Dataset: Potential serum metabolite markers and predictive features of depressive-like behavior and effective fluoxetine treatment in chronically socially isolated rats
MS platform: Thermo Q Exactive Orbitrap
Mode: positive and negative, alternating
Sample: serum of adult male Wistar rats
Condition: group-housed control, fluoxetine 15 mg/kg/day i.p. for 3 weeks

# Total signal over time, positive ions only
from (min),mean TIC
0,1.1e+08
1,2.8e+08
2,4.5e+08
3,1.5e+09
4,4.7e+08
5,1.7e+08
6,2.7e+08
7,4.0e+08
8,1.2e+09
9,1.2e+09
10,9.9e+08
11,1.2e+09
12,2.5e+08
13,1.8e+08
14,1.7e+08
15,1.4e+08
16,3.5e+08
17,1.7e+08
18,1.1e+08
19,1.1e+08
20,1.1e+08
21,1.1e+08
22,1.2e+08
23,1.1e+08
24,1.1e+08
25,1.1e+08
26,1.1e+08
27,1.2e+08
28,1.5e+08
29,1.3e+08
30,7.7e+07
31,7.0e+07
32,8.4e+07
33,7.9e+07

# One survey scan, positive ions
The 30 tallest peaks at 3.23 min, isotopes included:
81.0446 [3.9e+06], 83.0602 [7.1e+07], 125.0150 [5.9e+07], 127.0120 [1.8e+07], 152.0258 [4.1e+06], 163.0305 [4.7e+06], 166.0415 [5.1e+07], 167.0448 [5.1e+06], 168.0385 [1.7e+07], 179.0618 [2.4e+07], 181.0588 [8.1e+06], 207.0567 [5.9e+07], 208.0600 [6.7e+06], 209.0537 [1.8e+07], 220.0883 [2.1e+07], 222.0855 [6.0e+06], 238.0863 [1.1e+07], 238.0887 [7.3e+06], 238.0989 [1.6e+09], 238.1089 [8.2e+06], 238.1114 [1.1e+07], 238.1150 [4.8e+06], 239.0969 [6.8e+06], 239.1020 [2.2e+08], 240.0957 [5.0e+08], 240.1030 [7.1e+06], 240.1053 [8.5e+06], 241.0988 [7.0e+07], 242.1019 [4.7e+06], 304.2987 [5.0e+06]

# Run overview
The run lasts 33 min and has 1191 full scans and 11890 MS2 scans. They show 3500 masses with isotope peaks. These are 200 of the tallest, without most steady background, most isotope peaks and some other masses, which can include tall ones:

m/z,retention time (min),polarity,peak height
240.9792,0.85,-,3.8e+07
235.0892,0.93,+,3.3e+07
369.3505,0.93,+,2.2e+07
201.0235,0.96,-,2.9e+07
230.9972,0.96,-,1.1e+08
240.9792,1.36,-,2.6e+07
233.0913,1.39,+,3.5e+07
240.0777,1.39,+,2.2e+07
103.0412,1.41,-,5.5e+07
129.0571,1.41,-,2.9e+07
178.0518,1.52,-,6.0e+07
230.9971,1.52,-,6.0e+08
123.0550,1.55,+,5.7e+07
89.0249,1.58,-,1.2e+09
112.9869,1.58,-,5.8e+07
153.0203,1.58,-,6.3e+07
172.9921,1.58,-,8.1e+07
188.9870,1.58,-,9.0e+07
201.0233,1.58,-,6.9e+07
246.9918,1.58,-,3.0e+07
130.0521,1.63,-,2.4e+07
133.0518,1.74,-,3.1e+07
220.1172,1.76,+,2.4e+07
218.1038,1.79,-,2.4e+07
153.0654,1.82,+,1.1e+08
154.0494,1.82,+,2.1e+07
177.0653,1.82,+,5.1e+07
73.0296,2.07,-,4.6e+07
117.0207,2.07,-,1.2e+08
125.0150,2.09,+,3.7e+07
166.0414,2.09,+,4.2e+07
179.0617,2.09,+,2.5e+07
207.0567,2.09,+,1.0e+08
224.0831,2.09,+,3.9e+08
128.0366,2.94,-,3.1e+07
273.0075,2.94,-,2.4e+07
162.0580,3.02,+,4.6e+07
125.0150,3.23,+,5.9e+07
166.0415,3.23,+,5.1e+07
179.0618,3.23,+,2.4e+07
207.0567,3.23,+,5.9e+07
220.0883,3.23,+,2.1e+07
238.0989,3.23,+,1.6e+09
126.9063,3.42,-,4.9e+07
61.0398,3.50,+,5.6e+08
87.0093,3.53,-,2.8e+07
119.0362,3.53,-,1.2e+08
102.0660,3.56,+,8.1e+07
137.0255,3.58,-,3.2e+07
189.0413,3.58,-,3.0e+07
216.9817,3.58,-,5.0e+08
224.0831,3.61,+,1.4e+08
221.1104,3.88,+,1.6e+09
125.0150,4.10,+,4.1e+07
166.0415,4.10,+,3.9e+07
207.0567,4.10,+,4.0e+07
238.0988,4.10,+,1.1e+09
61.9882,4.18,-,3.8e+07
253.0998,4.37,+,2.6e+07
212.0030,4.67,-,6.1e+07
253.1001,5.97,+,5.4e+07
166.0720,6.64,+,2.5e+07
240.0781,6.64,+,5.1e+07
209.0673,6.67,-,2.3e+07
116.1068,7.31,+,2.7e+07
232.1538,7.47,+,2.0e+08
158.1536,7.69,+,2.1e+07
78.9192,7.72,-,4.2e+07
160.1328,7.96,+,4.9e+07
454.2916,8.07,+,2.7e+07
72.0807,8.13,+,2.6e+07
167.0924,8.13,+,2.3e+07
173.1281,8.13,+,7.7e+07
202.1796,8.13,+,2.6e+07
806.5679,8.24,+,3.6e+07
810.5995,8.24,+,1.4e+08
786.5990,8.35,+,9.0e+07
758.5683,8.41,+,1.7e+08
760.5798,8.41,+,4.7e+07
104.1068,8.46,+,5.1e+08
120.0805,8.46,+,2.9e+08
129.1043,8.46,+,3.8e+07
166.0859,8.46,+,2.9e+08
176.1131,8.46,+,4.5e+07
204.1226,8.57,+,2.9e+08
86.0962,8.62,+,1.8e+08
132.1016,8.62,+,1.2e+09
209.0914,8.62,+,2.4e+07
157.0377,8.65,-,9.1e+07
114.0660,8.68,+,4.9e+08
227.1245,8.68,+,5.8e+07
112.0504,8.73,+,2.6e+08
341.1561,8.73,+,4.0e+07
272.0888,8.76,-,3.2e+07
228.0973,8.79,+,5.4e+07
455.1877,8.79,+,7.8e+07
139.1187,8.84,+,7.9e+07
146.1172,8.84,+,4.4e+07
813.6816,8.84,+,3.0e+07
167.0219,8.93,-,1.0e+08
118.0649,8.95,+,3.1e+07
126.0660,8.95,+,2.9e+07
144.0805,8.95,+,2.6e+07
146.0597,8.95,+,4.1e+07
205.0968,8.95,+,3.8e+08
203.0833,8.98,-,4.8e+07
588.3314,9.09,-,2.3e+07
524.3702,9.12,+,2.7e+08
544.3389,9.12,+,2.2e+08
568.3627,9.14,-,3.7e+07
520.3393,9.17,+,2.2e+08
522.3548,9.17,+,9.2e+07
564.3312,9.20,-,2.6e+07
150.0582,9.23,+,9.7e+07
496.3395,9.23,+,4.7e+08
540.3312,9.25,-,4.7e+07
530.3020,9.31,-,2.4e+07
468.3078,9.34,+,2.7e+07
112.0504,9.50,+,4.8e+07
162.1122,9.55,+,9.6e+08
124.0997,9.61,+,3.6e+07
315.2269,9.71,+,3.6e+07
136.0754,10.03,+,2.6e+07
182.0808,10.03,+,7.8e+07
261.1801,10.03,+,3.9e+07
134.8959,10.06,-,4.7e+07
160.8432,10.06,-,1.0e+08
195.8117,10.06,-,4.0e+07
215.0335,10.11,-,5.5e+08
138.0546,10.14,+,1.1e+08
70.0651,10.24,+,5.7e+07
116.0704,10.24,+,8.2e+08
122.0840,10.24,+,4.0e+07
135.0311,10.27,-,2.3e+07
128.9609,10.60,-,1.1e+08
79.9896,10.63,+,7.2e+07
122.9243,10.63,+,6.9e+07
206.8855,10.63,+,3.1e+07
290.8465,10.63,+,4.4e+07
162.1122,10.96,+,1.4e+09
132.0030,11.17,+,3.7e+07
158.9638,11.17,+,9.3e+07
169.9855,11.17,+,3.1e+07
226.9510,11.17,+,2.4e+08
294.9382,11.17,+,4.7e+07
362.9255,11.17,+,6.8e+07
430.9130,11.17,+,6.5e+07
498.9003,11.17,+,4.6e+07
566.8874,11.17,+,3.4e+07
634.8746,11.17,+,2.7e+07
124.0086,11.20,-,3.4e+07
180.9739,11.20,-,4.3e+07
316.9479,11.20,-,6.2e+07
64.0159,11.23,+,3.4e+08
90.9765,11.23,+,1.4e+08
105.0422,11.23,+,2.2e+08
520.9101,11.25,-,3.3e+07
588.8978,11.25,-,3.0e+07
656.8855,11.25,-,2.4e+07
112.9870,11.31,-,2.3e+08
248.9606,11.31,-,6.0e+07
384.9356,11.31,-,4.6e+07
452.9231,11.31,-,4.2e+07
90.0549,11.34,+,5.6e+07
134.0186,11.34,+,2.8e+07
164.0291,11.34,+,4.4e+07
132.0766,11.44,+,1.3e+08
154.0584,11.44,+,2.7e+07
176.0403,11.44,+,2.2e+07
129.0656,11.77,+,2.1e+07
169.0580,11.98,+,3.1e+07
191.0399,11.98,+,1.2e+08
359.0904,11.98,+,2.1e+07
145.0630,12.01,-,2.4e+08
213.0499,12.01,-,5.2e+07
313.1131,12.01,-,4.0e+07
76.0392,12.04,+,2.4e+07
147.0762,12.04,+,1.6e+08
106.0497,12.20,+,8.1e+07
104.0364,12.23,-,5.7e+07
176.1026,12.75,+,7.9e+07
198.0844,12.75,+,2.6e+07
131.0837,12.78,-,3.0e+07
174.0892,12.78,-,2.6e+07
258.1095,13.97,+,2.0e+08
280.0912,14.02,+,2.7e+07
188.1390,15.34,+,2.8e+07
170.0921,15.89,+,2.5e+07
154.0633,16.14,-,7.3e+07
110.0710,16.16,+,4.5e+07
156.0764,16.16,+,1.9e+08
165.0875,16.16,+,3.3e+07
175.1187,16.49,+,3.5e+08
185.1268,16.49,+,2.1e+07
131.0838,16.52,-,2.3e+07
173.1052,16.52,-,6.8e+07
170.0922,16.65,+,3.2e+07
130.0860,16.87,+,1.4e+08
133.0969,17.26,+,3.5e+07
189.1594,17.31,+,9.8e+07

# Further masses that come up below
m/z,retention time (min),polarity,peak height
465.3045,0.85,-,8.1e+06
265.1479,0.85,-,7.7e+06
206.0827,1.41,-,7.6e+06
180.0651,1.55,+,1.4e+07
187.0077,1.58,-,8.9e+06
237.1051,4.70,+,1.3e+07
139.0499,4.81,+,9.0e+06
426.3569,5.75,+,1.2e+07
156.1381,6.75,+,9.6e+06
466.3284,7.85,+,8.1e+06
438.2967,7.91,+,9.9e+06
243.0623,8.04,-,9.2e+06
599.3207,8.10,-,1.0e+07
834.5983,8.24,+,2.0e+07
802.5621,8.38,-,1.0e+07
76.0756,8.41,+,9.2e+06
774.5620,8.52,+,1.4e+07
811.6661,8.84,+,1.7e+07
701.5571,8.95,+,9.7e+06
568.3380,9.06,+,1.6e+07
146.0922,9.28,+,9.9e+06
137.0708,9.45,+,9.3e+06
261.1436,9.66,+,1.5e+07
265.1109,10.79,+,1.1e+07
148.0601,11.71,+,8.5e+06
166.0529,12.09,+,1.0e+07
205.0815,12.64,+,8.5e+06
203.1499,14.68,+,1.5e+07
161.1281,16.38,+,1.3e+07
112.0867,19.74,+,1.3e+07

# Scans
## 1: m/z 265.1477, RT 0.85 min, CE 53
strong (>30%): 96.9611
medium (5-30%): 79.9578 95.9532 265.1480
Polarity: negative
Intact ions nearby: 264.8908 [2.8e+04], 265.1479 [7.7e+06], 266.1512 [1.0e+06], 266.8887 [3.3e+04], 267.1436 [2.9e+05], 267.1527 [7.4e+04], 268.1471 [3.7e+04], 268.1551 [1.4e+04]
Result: [M-H]- of C12H26O4S; a weak lead is Dodecyl sulfate, CCCCCCCCCCCCOS(=O)(=O)O or something close to it. Likely class: Organic sulfuric acids and derivatives.
Peak formulas, by exact mass: 96.9611 = HO4S- (C12H24 lost) | 265.1480 = C12H25O4S- (precursor)

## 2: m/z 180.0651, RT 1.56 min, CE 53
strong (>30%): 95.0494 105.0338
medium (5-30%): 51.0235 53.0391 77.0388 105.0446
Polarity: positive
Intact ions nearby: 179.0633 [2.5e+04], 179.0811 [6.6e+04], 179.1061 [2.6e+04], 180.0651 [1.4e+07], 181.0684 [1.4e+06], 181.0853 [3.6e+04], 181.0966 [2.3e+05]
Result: [M+H]+ of Hippuric acid (C9H9NO3); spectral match. O=C(O)CNC(=O)c1ccccc1. Class: Benzenoids > Benzene and substituted derivatives.
Peak formulas, by exact mass: 51.0235 = C4H3+ (C5H7NO3 lost) | 77.0388 = C6H5+ phenyl | 95.0494 = C6H7O+ (C3H3NO2 lost) | 105.0338 = C7H5O+ benzoyl

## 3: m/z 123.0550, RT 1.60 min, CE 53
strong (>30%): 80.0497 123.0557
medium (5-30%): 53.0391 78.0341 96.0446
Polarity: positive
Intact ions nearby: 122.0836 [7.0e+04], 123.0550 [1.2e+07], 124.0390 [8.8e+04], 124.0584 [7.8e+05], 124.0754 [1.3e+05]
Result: Neutral formula C6H6N2O ([M+H]+); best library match Nicotinamide, SMILES NC(=O)c1cccnc1.
Peak formulas, by exact mass: 53.0391 = C4H5+ (C2H2N2O lost) | 78.0341 = C5H4N+ (CH3NO lost) | 80.0497 = C5H6N+ (HNCO lost) | 96.0446 = C5H6NO+ (HCN lost) | 123.0557 = C6H7N2O+ (precursor)

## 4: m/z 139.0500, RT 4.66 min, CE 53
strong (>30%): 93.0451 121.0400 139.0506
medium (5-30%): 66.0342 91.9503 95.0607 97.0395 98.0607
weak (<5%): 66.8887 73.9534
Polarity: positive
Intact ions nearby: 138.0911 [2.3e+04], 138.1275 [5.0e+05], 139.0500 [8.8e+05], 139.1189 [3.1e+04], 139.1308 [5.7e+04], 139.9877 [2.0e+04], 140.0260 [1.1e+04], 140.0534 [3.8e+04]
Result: C6H6N2O2, seen as [M+H]+. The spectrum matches Urocanic acid, O=C(O)C=Cc1cnc[nH]1 (MSI level 2). Class: Organoheterocyclic compounds / Azoles.
Peak formulas, by exact mass: 66.0342 = C4H4N+ (C2H3NO2 lost) | 93.0451 = C5H5N2+ (CH2O2 lost) | 95.0607 = C5H7N2+ (CO2 lost) | 97.0395 = C4H5N2O+ (C2H2O lost) | 121.0400 = C6H5N2O+ (H2O lost) | 139.0506 = C6H7N2O2+ (precursor)

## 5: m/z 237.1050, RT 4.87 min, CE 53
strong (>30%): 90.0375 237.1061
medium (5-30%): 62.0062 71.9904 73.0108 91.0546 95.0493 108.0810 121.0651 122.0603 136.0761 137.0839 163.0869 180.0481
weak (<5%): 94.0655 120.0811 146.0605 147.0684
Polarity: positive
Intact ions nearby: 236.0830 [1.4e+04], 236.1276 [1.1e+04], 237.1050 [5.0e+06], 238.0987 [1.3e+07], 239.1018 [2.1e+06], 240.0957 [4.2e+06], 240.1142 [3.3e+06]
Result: [M+H]+ of C12H16N2OS; a weak lead is 4-(5,6-dihydro-4H-1,3-thiazin-2-ylamino)-3,5-dimethylphenol, Cc1cc(O)cc(C)c1NC1=NCCCS1 or something close to it.
Candidates for C12H16N2OS [M+H]+, with the chance of each: 4-(5,6-dihydro-4H-1,3-thiazin-2-ylamino)-3,5-dimethylphenol, Cc1cc(O)cc(C)c1NC1=NCCCS1, p=0.41 | 3-(5,6-dihydro-4H-1,3-thiazin-2-ylamino)-2,4-dimethylphenol, Cc1ccc(O)c(C)c1NC1=NCCCS1, p=0.14 | none of these, p=0.45
Peak formulas, by exact mass: 62.0062 = CH4NS+ (C11H13NO lost) | 71.9904 = C2H2NS+ (C10H15NO lost) | 73.0108 = C3H5S+ (C9H12N2O lost) | 90.0375 = C3H8NS+ (C9H9NO lost) | 91.0546 = C7H7+ (C5H10N2OS lost) | 94.0655 = C6H8N+ (C6H9NOS lost) | 95.0493 = C6H7O+ (C6H10N2S lost) | 108.0810 = C7H10N+ (C5H7NOS lost) | 120.0811 = C8H10N+ (C4H7NOS lost) | 121.0651 = C8H9O+ (C4H8N2S lost) | 122.0603 = C7H8NO+ (C5H9NS lost) | 136.0761 = C8H10NO+ (C4H7NS lost) | 137.0839 = C8H11NO+• | 146.0605 = C9H8NO+ (C3H9NS lost) | 147.0684 = C9H9NO+• | 163.0869 = C9H11N2O+ (C3H6S lost) | 180.0481 = C9H10NOS+ (C3H7N lost) | 237.1061 = C12H17N2OS+ (precursor)

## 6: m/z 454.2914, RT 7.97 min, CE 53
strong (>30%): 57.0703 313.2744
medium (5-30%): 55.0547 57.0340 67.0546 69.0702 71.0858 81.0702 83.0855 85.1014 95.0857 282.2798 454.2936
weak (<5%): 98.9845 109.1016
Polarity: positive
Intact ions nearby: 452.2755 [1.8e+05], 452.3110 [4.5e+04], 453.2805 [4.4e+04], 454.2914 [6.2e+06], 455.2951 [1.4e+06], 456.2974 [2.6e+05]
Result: [M+H]+ of LPE 16:0, C21H44NO7P (rule-based lipid annotation).
Peak formulas, by exact mass: 55.0547 = C4H7+ | 57.0340 = C3H5O+ | 57.0703 = C4H9+ | 67.0546 = C5H7+ | 69.0702 = C5H9+ | 71.0858 = C5H11+ | 81.0702 = C6H9+ | 83.0855 = C6H11+ | 85.1014 = C6H13+ | 95.0857 = C7H11+ | 98.9845 = H4O4P+ | 109.1016 = C8H13+ | 282.2798 = C18H36NO+ (C3H9O6P lost) | 313.2744 = C19H37O3+ (C2H8NO4P lost) | 454.2936 = C21H45NO7P+ (precursor)

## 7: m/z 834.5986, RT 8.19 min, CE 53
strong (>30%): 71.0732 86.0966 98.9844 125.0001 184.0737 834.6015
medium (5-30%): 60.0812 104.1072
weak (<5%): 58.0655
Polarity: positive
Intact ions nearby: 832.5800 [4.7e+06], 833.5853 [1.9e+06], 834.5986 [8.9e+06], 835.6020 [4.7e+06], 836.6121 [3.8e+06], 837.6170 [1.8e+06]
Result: Lipid PC 40:6 (C48H84NO8P, [M+H]+); chains and positions are not fixed.
Peak formulas, by exact mass: 58.0655 = C3H8N+ | 60.0812 = C3H10N+ | 86.0966 = C5H12N+ | 98.9844 = H4O4P+ | 104.1072 = C5H14NO+ | 125.0001 = C2H6O4P+ | 184.0737 = C5H15NO4P+ | 834.6015 = C48H85NO8P+ (precursor)

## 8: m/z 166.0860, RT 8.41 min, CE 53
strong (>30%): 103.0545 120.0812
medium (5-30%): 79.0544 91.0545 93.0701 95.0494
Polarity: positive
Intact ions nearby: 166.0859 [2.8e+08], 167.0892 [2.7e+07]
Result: Level 2: Phenylalanine | C9H11NO2 | [M+H]+ | NC(Cc1ccccc1)C(=O)O No standard was run, so an isomer is possible. Belongs to Carboxylic acids and derivatives.
Peak formulas, by exact mass: 79.0544 = C6H7+ from *c1ccccc1 | 91.0545 = C7H7+ benzyl/tropylium | 93.0701 = C7H9+ from *Cc1ccccc1 | 95.0494 = C6H7O+ (C3H5NO lost) | 103.0545 = C8H7+ (CH5NO2 lost) | 120.0812 = C8H10N+ phenylalanine immonium

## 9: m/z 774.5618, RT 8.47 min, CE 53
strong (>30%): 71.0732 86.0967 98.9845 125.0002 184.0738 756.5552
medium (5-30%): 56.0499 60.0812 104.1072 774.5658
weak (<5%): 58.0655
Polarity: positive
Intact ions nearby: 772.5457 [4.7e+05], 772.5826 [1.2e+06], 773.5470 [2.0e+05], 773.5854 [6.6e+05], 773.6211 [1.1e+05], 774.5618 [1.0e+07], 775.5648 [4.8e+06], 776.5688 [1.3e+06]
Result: Tentatively the lipid PC 34:2;O (C42H80NO9P, [M+H]+).
Peak formulas, by exact mass: 56.0499 = C3H6N+ | 58.0655 = C3H8N+ | 60.0812 = C3H10N+ | 86.0967 = C5H12N+ | 98.9845 = H4O4P+ | 104.1072 = C5H14NO+ | 125.0002 = C2H6O4P+ | 184.0738 = C5H15NO4P+ | 756.5552 = C42H79NO8P+ (H2O lost) | 774.5658 = C42H81NO9P+ (precursor)

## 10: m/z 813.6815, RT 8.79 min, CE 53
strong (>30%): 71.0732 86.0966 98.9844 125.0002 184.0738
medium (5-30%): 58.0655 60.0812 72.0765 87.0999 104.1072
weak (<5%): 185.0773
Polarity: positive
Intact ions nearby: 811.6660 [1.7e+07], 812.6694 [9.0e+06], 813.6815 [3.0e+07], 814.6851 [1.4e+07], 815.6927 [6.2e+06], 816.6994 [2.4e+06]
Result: Lipid SM 42:2;O2 (C47H93N2O6P, [M+H]+); chains and positions are not fixed. This scan alone may not settle the call.
Peak formulas, by exact mass: 58.0655 = C3H8N+ | 60.0812 = C3H10N+ | 86.0966 = C5H12N+ | 98.9844 = H4O4P+ | 104.1072 = C5H14NO+ | 125.0002 = C2H6O4P+ | 184.0738 = C5H15NO4P+

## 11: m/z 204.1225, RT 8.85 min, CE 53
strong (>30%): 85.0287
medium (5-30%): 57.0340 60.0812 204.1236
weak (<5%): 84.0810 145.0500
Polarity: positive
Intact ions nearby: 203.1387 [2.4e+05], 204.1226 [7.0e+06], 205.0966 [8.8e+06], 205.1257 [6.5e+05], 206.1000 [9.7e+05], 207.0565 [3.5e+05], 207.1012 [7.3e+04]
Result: C9H17NO4, seen as [M+H]+. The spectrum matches Acetylcarnitine, CC(=O)OC(CC(=O)[O-])C[N+](C)(C)C (MSI level 2). In shorthand, CAR 2:0.
Peak formulas, by exact mass: 57.0340 = C3H5O+ (C6H13NO3 lost) | 60.0812 = C3H10N+ protonated trimethylamine | 84.0810 = C5H10N+ (C4H8O4 lost) | 85.0287 = C4H5O2+ acylcarnitine marker | 204.1236 = C9H18NO4+ (precursor)

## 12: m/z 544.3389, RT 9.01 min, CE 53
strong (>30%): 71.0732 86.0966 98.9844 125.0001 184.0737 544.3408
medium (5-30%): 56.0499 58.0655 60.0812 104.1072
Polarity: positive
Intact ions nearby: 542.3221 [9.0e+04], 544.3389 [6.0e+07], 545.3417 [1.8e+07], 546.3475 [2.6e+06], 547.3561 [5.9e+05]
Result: Lipid: LPC 20:4 (C28H50NO7P, [M+H]+).
Peak formulas, by exact mass: 56.0499 = C3H6N+ | 58.0655 = C3H8N+ | 60.0812 = C3H10N+ | 86.0966 = C5H12N+ | 98.9844 = H4O4P+ | 104.1072 = C5H14NO+ | 125.0001 = C2H6O4P+ | 184.0737 = C5H15NO4P+ | 544.3408 = C28H51NO7P+ (precursor)

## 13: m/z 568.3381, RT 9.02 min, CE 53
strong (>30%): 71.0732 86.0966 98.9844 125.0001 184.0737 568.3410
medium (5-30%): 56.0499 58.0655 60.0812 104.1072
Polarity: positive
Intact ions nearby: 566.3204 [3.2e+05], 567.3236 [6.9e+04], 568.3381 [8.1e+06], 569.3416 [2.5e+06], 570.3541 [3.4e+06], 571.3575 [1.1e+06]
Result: Level 3: LPC 22:6 | C30H50NO7P | [M+H]+. Double-bond position and branching are not determined.
Peak formulas, by exact mass: 56.0499 = C3H6N+ | 58.0655 = C3H8N+ | 60.0812 = C3H10N+ | 86.0966 = C5H12N+ | 98.9844 = H4O4P+ | 104.1072 = C5H14NO+ | 125.0001 = C2H6O4P+ | 184.0737 = C5H15NO4P+ | 568.3410 = C30H51NO7P+ (precursor)

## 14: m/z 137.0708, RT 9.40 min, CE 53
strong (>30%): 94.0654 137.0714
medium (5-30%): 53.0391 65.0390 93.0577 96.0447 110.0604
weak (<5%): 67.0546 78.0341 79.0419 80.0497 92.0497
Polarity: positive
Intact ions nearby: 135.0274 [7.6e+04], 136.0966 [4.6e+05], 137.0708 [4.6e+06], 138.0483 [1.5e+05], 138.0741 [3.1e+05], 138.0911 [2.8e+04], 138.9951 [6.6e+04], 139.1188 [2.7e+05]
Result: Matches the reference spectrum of 1-Methylnicotinamide. Formula C7H9N2O, ion [M]+, structure C[n+]1cccc(C(N)=O)c1.
Peak formulas, by exact mass: 53.0391 = C4H5+ (C3H4N2O lost) | 65.0390 = C5H5+ (C2H4N2O lost) | 67.0546 = C5H7+ (C2H2N2O lost) | 78.0341 = C5H4N+ (C2H5NO lost) | 80.0497 = C5H6N+ (C2H3NO lost) | 92.0497 = C6H6N+ (CH3NO lost) | 93.0577 = C6H7N+• | 94.0654 = C6H8N+ (HNCO lost) | 96.0447 = C5H6NO+ (C2H3N lost) | 110.0604 = C6H8NO+ (HCN lost) | 137.0714 = C7H9N2O+ (precursor)

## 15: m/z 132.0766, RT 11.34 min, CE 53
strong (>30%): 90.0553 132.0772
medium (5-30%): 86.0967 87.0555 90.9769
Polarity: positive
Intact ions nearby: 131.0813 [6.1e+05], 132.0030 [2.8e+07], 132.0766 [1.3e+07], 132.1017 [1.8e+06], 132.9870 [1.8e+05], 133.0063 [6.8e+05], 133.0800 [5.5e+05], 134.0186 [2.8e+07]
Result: Putatively Creatine (C4H9N3O2, [M+H]+): CN(CC(=O)O)C(=N)N.
Peak formulas, by exact mass: 87.0555 = C3H7N2O+ (CH3NO lost) | 90.0553 = C3H8NO2+ (CH2N2 lost) | 132.0772 = C4H10N3O2+ (precursor)

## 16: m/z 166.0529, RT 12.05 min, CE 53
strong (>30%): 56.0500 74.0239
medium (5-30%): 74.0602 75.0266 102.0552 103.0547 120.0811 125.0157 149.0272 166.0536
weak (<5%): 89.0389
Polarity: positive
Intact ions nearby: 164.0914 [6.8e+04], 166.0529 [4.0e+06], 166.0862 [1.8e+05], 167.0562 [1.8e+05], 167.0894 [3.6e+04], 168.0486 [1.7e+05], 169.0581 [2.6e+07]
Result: Level 2: Methionine sulfoxide | C5H11NO3S | [M+H]+ | C[S+]([O-])CCC(N)C(=O)O.
Peak formulas, by exact mass: 56.0500 = C3H6N+ (C2H6O3S lost) | 74.0239 = C2H4NO2+ (C3H8OS lost) | 74.0602 = C3H8NO+ (C2H4O2S lost) | 102.0552 = C4H8NO2+ from *CCC(N)C(=O)O | 149.0272 = C5H9O3S+ (NH3 lost) | 166.0536 = C5H12NO3S+ (precursor)

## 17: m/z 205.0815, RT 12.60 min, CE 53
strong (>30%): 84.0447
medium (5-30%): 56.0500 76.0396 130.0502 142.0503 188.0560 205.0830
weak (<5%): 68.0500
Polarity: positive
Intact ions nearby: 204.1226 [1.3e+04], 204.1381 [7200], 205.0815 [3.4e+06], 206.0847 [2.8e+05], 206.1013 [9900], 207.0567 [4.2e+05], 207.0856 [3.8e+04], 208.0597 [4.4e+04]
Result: Level 2: Glutamylglycine | C7H12N2O5 | [M+H]+ | NC(CCC(=O)NCC(=O)O)C(=O)O.
Peak formulas, by exact mass: 56.0500 = C3H6N+ (C4H7NO5 lost) | 68.0500 = C4H6N+ (C3H7NO5 lost) | 76.0396 = C2H6NO2+ (C5H7NO3 lost) | 84.0447 = C4H6NO+ (C3H7NO4 lost) | 130.0502 = C5H8NO3+ (C2H5NO2 lost) | 142.0503 = C6H8NO3+ (CH5NO2 lost) | 188.0560 = C7H10NO5+ (NH3 lost) | 205.0830 = C7H13N2O5+ (precursor)

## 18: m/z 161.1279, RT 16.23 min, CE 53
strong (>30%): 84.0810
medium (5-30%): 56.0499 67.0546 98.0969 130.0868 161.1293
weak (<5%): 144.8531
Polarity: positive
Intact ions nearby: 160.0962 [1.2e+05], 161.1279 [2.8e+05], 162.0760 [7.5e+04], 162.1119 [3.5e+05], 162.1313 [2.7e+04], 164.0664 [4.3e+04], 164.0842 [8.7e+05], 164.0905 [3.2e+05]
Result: Neutral formula C7H16N2O2 ([M+H]+); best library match N-Methyllysine, SMILES CNCCCCC(N)C(=O)O. Stereochemistry is not determined. Belongs to Carboxylic acids and derivatives.
Peak formulas, by exact mass: 56.0499 = C3H6N+ (C4H11NO2 lost) | 67.0546 = C5H7+ | 84.0810 = C5H10N+ (C2H7NO2 lost) | 98.0969 = C6H12N+ (CH5NO2 lost) | 130.0868 = C6H12NO2+ (CH5N lost) | 161.1293 = C7H17N2O2+ (precursor)

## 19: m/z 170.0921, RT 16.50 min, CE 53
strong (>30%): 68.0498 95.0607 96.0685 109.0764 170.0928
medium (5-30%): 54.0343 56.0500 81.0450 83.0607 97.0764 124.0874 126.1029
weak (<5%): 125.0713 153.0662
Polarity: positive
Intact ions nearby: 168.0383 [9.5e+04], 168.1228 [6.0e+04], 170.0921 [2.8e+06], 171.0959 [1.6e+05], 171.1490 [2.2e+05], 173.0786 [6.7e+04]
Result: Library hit: 3-methylhistidine; C7H11N3O2; [M+H]+; NC(Cc1cncn1C)C(=O)O. Alternative with the same formula: 1-Methyl-L-histidine (Cn1cnc(CC(N)C(=O)O)c1). Belongs to Carboxylic acids and derivatives.
Peak formulas, by exact mass: 54.0343 = C3H4N+ (C4H8N2O2 lost) | 56.0500 = C3H6N+ (C4H6N2O2 lost) | 68.0498 = C4H6N+ (C3H6N2O2 lost) | 81.0450 = C4H5N2+ (C3H7NO2 lost) | 83.0607 = C4H7N2+ (C3H5NO2 lost) | 95.0607 = C5H7N2+ (C2H5NO2 lost) | 97.0764 = C5H9N2+ (C2H3NO2 lost) | 109.0764 = C6H9N2+ (CH3NO2 lost) | 125.0713 = C6H9N2O+ (CH3NO lost) | 126.1029 = C6H12N3+ (CO2 lost) | 153.0662 = C7H9N2O2+ (NH3 lost) | 170.0928 = C7H12N3O2+ (precursor)

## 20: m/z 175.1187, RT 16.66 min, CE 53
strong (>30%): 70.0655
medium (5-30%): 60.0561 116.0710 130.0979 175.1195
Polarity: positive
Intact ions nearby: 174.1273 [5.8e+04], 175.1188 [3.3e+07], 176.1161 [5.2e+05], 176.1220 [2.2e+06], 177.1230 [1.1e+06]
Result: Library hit: Arginine; C6H14N4O2; [M+H]+; N=C(N)NCCCC(N)C(=O)O. Class: Organic acids and derivatives > Carboxylic acids and derivatives.
Peak formulas, by exact mass: 70.0655 = C4H8N+ (C2H7N3O2 lost) | 116.0710 = C5H10NO2+ from *CCCC(N)C(=O)O | 130.0979 = C5H12N3O+ (CH3NO lost) | 175.1195 = C6H15N4O2+ (precursor)

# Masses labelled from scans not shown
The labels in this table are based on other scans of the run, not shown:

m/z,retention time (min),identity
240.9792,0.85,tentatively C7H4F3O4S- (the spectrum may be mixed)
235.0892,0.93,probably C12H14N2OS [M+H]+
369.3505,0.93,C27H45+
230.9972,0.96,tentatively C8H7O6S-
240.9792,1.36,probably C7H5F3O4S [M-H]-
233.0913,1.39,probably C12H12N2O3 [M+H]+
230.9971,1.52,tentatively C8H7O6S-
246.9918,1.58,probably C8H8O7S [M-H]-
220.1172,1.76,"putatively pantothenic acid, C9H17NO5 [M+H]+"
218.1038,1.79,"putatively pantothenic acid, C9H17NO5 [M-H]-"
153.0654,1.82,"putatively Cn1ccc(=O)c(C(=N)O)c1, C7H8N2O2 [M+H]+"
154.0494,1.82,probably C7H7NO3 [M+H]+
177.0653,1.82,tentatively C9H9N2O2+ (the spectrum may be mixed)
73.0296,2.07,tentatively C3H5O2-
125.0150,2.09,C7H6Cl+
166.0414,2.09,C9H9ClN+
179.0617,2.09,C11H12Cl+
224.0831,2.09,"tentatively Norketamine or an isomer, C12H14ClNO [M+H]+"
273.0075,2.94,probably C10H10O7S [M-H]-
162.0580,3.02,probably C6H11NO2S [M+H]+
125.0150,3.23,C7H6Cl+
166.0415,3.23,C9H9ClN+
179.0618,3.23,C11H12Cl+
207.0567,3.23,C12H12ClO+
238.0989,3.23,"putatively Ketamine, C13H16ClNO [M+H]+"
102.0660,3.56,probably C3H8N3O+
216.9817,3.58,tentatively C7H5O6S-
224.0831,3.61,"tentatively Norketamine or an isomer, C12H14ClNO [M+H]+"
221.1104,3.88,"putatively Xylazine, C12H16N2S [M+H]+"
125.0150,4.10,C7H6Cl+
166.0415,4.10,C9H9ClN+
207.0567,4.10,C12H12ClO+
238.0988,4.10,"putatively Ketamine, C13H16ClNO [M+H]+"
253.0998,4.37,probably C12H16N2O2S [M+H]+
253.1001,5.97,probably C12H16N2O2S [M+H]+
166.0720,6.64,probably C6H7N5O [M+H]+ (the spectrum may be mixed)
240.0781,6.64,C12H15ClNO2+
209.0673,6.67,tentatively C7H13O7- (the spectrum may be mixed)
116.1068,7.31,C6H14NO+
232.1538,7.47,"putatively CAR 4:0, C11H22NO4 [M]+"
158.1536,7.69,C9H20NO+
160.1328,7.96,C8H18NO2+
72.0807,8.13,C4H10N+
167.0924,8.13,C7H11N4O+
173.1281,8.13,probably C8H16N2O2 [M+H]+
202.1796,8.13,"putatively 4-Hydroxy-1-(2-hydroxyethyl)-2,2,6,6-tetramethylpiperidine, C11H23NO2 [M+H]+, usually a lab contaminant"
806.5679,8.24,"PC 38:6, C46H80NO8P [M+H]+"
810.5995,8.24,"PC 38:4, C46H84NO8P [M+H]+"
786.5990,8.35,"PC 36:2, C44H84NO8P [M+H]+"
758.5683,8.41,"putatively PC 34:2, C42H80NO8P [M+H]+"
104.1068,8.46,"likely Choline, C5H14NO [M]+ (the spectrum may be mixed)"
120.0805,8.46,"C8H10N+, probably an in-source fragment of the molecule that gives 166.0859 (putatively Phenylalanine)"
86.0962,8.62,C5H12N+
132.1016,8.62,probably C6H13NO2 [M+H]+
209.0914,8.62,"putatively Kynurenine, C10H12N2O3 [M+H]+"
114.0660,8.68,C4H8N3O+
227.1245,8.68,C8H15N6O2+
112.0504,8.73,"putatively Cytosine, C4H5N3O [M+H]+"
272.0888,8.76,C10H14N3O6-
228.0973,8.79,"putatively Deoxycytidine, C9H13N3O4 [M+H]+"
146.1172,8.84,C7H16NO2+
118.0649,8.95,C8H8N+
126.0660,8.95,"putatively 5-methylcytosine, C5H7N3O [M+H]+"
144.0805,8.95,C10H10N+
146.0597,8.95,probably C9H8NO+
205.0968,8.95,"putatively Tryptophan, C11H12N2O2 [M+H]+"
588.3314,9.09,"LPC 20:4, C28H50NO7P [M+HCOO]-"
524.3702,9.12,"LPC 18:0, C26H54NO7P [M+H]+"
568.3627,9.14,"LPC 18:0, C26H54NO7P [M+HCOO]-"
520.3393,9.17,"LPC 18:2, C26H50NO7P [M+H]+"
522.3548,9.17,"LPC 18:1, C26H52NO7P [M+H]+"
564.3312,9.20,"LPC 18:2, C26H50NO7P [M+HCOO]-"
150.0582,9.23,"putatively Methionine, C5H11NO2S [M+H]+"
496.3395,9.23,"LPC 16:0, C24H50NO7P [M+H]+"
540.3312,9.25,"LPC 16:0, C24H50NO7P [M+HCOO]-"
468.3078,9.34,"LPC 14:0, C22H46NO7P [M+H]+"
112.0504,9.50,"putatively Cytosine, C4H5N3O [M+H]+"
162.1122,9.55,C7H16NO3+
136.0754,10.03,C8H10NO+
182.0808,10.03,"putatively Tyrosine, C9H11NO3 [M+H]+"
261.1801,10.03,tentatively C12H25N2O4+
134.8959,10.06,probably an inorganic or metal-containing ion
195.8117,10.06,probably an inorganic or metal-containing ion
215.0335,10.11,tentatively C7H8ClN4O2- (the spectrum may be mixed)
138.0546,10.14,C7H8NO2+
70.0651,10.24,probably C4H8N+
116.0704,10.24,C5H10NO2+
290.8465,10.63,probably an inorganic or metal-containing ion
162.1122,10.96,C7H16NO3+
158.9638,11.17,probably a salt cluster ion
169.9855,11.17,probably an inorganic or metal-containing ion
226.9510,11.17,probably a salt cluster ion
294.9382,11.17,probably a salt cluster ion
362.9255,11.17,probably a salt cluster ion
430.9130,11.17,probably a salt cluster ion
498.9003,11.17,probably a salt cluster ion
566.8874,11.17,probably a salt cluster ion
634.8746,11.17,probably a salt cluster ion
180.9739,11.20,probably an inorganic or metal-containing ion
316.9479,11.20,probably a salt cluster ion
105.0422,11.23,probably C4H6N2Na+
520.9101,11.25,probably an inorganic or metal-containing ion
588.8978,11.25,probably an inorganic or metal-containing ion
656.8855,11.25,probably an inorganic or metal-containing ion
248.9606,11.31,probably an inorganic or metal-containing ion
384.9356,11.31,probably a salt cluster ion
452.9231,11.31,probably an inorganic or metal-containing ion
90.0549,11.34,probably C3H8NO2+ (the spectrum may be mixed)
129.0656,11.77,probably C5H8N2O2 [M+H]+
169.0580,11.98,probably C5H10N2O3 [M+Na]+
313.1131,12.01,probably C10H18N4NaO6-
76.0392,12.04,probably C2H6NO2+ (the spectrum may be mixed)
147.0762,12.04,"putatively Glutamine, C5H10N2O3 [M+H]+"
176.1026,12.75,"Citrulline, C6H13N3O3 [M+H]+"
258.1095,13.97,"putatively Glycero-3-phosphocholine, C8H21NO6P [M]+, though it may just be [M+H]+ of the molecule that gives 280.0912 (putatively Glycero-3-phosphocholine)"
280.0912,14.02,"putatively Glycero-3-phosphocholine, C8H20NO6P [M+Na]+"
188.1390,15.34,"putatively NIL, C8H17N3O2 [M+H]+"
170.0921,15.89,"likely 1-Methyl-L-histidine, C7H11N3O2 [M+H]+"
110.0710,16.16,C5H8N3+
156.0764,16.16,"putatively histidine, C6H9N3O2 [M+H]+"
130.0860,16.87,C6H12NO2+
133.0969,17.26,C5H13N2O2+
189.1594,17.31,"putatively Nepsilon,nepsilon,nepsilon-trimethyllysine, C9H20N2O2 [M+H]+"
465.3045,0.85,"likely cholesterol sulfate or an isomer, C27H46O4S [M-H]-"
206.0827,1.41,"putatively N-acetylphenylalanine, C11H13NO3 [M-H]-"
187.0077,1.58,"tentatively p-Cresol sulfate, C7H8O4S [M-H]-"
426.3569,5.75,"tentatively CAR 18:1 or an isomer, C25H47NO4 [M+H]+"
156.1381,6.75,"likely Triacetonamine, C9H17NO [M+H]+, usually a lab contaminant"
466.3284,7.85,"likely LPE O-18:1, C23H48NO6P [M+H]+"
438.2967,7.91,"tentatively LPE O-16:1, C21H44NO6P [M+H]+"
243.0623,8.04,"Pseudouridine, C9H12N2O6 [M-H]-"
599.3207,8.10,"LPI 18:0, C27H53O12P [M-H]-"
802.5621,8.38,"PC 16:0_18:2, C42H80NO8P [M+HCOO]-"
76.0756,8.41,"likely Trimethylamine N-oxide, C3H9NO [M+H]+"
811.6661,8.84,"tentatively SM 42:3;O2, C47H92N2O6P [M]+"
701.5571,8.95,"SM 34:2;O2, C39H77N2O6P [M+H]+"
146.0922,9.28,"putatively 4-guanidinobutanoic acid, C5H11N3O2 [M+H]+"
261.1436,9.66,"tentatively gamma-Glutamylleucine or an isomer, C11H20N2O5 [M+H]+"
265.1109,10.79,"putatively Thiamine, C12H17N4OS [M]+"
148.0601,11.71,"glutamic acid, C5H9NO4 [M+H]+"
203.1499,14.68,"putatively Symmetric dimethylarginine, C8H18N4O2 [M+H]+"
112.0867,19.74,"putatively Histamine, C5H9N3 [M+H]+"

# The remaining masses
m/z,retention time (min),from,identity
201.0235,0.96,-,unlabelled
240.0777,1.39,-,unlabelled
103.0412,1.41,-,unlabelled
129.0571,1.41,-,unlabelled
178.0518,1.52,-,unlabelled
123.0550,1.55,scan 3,"putatively Nicotinamide, C6H6N2O [M+H]+"
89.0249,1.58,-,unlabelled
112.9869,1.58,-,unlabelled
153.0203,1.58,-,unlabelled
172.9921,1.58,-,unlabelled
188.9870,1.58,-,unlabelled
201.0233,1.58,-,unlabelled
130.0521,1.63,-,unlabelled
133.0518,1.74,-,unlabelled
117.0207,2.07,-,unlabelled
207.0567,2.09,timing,probably [M+H-NH3]+ of the molecule that gives 224.0831 (tentatively Norketamine or an isomer)
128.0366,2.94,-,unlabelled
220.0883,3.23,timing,probably [M+H-H2O]+ of the molecule that gives 238.0989 (putatively Ketamine)
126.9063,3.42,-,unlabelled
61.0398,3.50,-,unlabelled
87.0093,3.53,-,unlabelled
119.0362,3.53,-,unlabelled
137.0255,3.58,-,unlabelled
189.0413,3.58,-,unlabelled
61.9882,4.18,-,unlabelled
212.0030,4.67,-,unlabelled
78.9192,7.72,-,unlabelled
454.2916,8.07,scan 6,"LPE 16:0, C21H44NO7P [M+H]+"
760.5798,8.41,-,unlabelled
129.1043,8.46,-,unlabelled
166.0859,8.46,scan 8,"putatively Phenylalanine, C9H11NO2 [M+H]+"
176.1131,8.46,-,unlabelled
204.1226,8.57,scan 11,"putatively Acetylcarnitine, C9H17NO4 [M+H]+"
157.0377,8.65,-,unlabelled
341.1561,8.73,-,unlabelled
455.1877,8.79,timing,probably [2M+H]+ of the molecule that gives 228.0973 (putatively Deoxycytidine)
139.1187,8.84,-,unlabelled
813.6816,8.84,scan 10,"likely SM 42:2;O2, C47H93N2O6P [M+H]+"
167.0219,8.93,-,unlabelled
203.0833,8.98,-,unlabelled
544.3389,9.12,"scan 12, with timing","LPC 20:4, C28H50NO7P [M+H]+, though it may just be [M+Na]+ of the molecule that gives 522.3548 (LPC 18:1)"
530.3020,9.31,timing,probably [M+Cl]- of the molecule that gives 540.3312 (LPC 16:0)
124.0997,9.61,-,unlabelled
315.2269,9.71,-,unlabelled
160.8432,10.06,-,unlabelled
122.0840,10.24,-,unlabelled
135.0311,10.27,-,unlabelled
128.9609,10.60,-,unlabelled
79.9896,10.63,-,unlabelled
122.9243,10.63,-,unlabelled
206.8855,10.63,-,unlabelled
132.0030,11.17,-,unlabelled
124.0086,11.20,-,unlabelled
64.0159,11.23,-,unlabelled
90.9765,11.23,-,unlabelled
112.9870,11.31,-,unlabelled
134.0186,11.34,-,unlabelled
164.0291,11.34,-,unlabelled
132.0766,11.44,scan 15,"putatively Creatine, C4H9N3O2 [M+H]+"
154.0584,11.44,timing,probably [M+Na]+ of the molecule that gives 132.0766 (putatively Creatine)
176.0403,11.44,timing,probably [M+2Na-H]+ of the molecule that gives 132.0766 (putatively Creatine)
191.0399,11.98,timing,probably [M+2Na-H]+ of the molecule that gives 169.0580 (C5H10N2O3)
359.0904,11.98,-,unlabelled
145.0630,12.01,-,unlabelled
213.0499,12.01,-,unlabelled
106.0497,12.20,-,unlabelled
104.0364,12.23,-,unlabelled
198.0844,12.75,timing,probably [M+Na]+ of the molecule that gives 176.1026 (Citrulline)
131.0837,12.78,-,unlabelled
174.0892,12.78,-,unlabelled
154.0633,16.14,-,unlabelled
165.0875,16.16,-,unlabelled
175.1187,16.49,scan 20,"putatively Arginine, C6H14N4O2 [M+H]+"
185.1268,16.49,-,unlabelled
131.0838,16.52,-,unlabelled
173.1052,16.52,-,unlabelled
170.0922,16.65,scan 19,"putatively 3-methylhistidine or an isomer, C7H11N3O2 [M+H]+"
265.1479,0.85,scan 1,"tentatively Dodecyl sulfate or an isomer, C12H26O4S [M-H]-, usually a lab contaminant"
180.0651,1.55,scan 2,"putatively Hippuric acid, C9H9NO3 [M+H]+"
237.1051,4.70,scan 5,"tentatively 4-(5,6-dihydro-4H-1,3-thiazin-2-ylamino)-3,5-dimethylphenol or an isomer, C12H16N2OS [M+H]+"
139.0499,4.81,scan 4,"putatively Urocanic acid, C6H6N2O2 [M+H]+"
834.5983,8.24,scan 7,"PC 40:6, C48H84NO8P [M+H]+"
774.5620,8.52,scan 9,"tentatively PC 34:2;O, C42H80NO9P [M+H]+"
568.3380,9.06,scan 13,"LPC 22:6, C30H50NO7P [M+H]+"
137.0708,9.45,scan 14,"putatively 1-Methylnicotinamide, C7H9N2O [M]+"
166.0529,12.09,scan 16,"putatively Methionine sulfoxide, C5H11NO3S [M+H]+"
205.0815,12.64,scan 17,"putatively Glutamylglycine, C7H12N2O5 [M+H]+"
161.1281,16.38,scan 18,"putatively N-Methyllysine, C7H16N2O2 [M+H]+"

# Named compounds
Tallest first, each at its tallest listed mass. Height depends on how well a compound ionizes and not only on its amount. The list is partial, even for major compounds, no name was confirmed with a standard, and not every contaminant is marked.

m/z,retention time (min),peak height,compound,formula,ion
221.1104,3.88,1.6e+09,putatively Xylazine,C12H16N2S,[M+H]+
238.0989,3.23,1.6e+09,putatively Ketamine,C13H16ClNO,[M+H]+
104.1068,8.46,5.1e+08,likely Choline (the spectrum may be mixed),C5H14NO,[M]+
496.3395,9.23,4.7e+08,LPC 16:0,C24H50NO7P,[M+H]+
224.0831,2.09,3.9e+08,tentatively Norketamine or an isomer,C12H14ClNO,[M+H]+
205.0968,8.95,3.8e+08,putatively Tryptophan,C11H12N2O2,[M+H]+
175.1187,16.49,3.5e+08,putatively Arginine,C6H14N4O2,[M+H]+
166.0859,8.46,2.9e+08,putatively Phenylalanine,C9H11NO2,[M+H]+
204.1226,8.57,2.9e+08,putatively Acetylcarnitine,C9H17NO4,[M+H]+
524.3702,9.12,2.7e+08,LPC 18:0,C26H54NO7P,[M+H]+
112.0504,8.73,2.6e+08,putatively Cytosine,C4H5N3O,[M+H]+
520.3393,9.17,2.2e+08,LPC 18:2,C26H50NO7P,[M+H]+
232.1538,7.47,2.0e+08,putatively CAR 4:0,C11H22NO4,[M]+
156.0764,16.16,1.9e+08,putatively histidine,C6H9N3O2,[M+H]+
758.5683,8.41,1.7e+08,putatively PC 34:2,C42H80NO8P,[M+H]+
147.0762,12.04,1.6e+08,putatively Glutamine,C5H10N2O3,[M+H]+
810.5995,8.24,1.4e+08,PC 38:4,C46H84NO8P,[M+H]+
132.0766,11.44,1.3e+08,putatively Creatine,C4H9N3O2,[M+H]+
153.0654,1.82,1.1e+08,putatively Cn1ccc(=O)c(C(=N)O)c1,C7H8N2O2,[M+H]+
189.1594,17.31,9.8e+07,"putatively Nepsilon,nepsilon,nepsilon-trimethyllysine",C9H20N2O2,[M+H]+
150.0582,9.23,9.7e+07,putatively Methionine,C5H11NO2S,[M+H]+
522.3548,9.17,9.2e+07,LPC 18:1,C26H52NO7P,[M+H]+
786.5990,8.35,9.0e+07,PC 36:2,C44H84NO8P,[M+H]+
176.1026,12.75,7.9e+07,Citrulline,C6H13N3O3,[M+H]+
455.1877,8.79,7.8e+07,putatively Deoxycytidine,C9H13N3O4,probably [2M+H]+
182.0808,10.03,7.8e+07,putatively Tyrosine,C9H11NO3,[M+H]+
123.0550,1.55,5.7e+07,putatively Nicotinamide,C6H6N2O,[M+H]+
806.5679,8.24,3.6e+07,PC 38:6,C46H80NO8P,[M+H]+
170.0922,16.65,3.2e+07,putatively 3-methylhistidine or an isomer,C7H11N3O2,[M+H]+
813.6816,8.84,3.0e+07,likely SM 42:2;O2,C47H93N2O6P,[M+H]+
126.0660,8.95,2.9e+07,putatively 5-methylcytosine,C5H7N3O,[M+H]+
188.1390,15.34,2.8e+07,putatively NIL,C8H17N3O2,[M+H]+
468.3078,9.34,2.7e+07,LPC 14:0,C22H46NO7P,[M+H]+
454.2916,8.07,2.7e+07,LPE 16:0,C21H44NO7P,[M+H]+
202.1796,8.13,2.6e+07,"putatively 4-Hydroxy-1-(2-hydroxyethyl)-2,2,6,6-tetramethylpiperidine, usually a lab contaminant",C11H23NO2,[M+H]+
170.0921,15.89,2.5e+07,likely 1-Methyl-L-histidine,C7H11N3O2,[M+H]+
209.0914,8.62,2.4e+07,putatively Kynurenine,C10H12N2O3,[M+H]+
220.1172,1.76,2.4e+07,putatively pantothenic acid,C9H17NO5,[M+H]+
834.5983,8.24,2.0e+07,PC 40:6,C48H84NO8P,[M+H]+
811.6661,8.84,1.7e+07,tentatively SM 42:3;O2,C47H92N2O6P,[M]+
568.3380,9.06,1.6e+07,LPC 22:6,C30H50NO7P,[M+H]+
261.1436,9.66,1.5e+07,tentatively gamma-Glutamylleucine or an isomer,C11H20N2O5,[M+H]+
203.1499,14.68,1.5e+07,putatively Symmetric dimethylarginine,C8H18N4O2,[M+H]+
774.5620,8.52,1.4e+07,tentatively PC 34:2;O,C42H80NO9P,[M+H]+
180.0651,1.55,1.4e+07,putatively Hippuric acid,C9H9NO3,[M+H]+
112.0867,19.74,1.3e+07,putatively Histamine,C5H9N3,[M+H]+
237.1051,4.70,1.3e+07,"tentatively 4-(5,6-dihydro-4H-1,3-thiazin-2-ylamino)-3,5-dimethylphenol or an isomer",C12H16N2OS,[M+H]+
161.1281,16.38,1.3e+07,putatively N-Methyllysine,C7H16N2O2,[M+H]+
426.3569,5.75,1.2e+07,tentatively CAR 18:1 or an isomer,C25H47NO4,[M+H]+
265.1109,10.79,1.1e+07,putatively Thiamine,C12H17N4OS,[M]+
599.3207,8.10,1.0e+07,LPI 18:0,C27H53O12P,[M-H]-
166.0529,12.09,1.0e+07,putatively Methionine sulfoxide,C5H11NO3S,[M+H]+
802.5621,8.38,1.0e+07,PC 16:0_18:2,C42H80NO8P,[M+HCOO]-
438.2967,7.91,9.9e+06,tentatively LPE O-16:1,C21H44NO6P,[M+H]+
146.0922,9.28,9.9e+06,putatively 4-guanidinobutanoic acid,C5H11N3O2,[M+H]+
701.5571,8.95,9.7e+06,SM 34:2;O2,C39H77N2O6P,[M+H]+
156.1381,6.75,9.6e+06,"likely Triacetonamine, usually a lab contaminant",C9H17NO,[M+H]+
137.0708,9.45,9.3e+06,putatively 1-Methylnicotinamide,C7H9N2O,[M]+
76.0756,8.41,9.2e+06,likely Trimethylamine N-oxide,C3H9NO,[M+H]+
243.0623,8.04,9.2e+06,Pseudouridine,C9H12N2O6,[M-H]-
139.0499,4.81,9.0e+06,putatively Urocanic acid,C6H6N2O2,[M+H]+
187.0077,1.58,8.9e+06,tentatively p-Cresol sulfate,C7H8O4S,[M-H]-
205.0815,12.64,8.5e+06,putatively Glutamylglycine,C7H12N2O5,[M+H]+
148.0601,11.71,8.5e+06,glutamic acid,C5H9NO4,[M+H]+
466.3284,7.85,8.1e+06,likely LPE O-18:1,C23H48NO6P,[M+H]+
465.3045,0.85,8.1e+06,likely cholesterol sulfate or an isomer,C27H46O4S,[M-H]-
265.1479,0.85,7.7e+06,"tentatively Dodecyl sulfate or an isomer, usually a lab contaminant",C12H26O4S,[M-H]-
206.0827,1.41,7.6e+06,putatively N-acetylphenylalanine,C11H13NO3,[M-H]-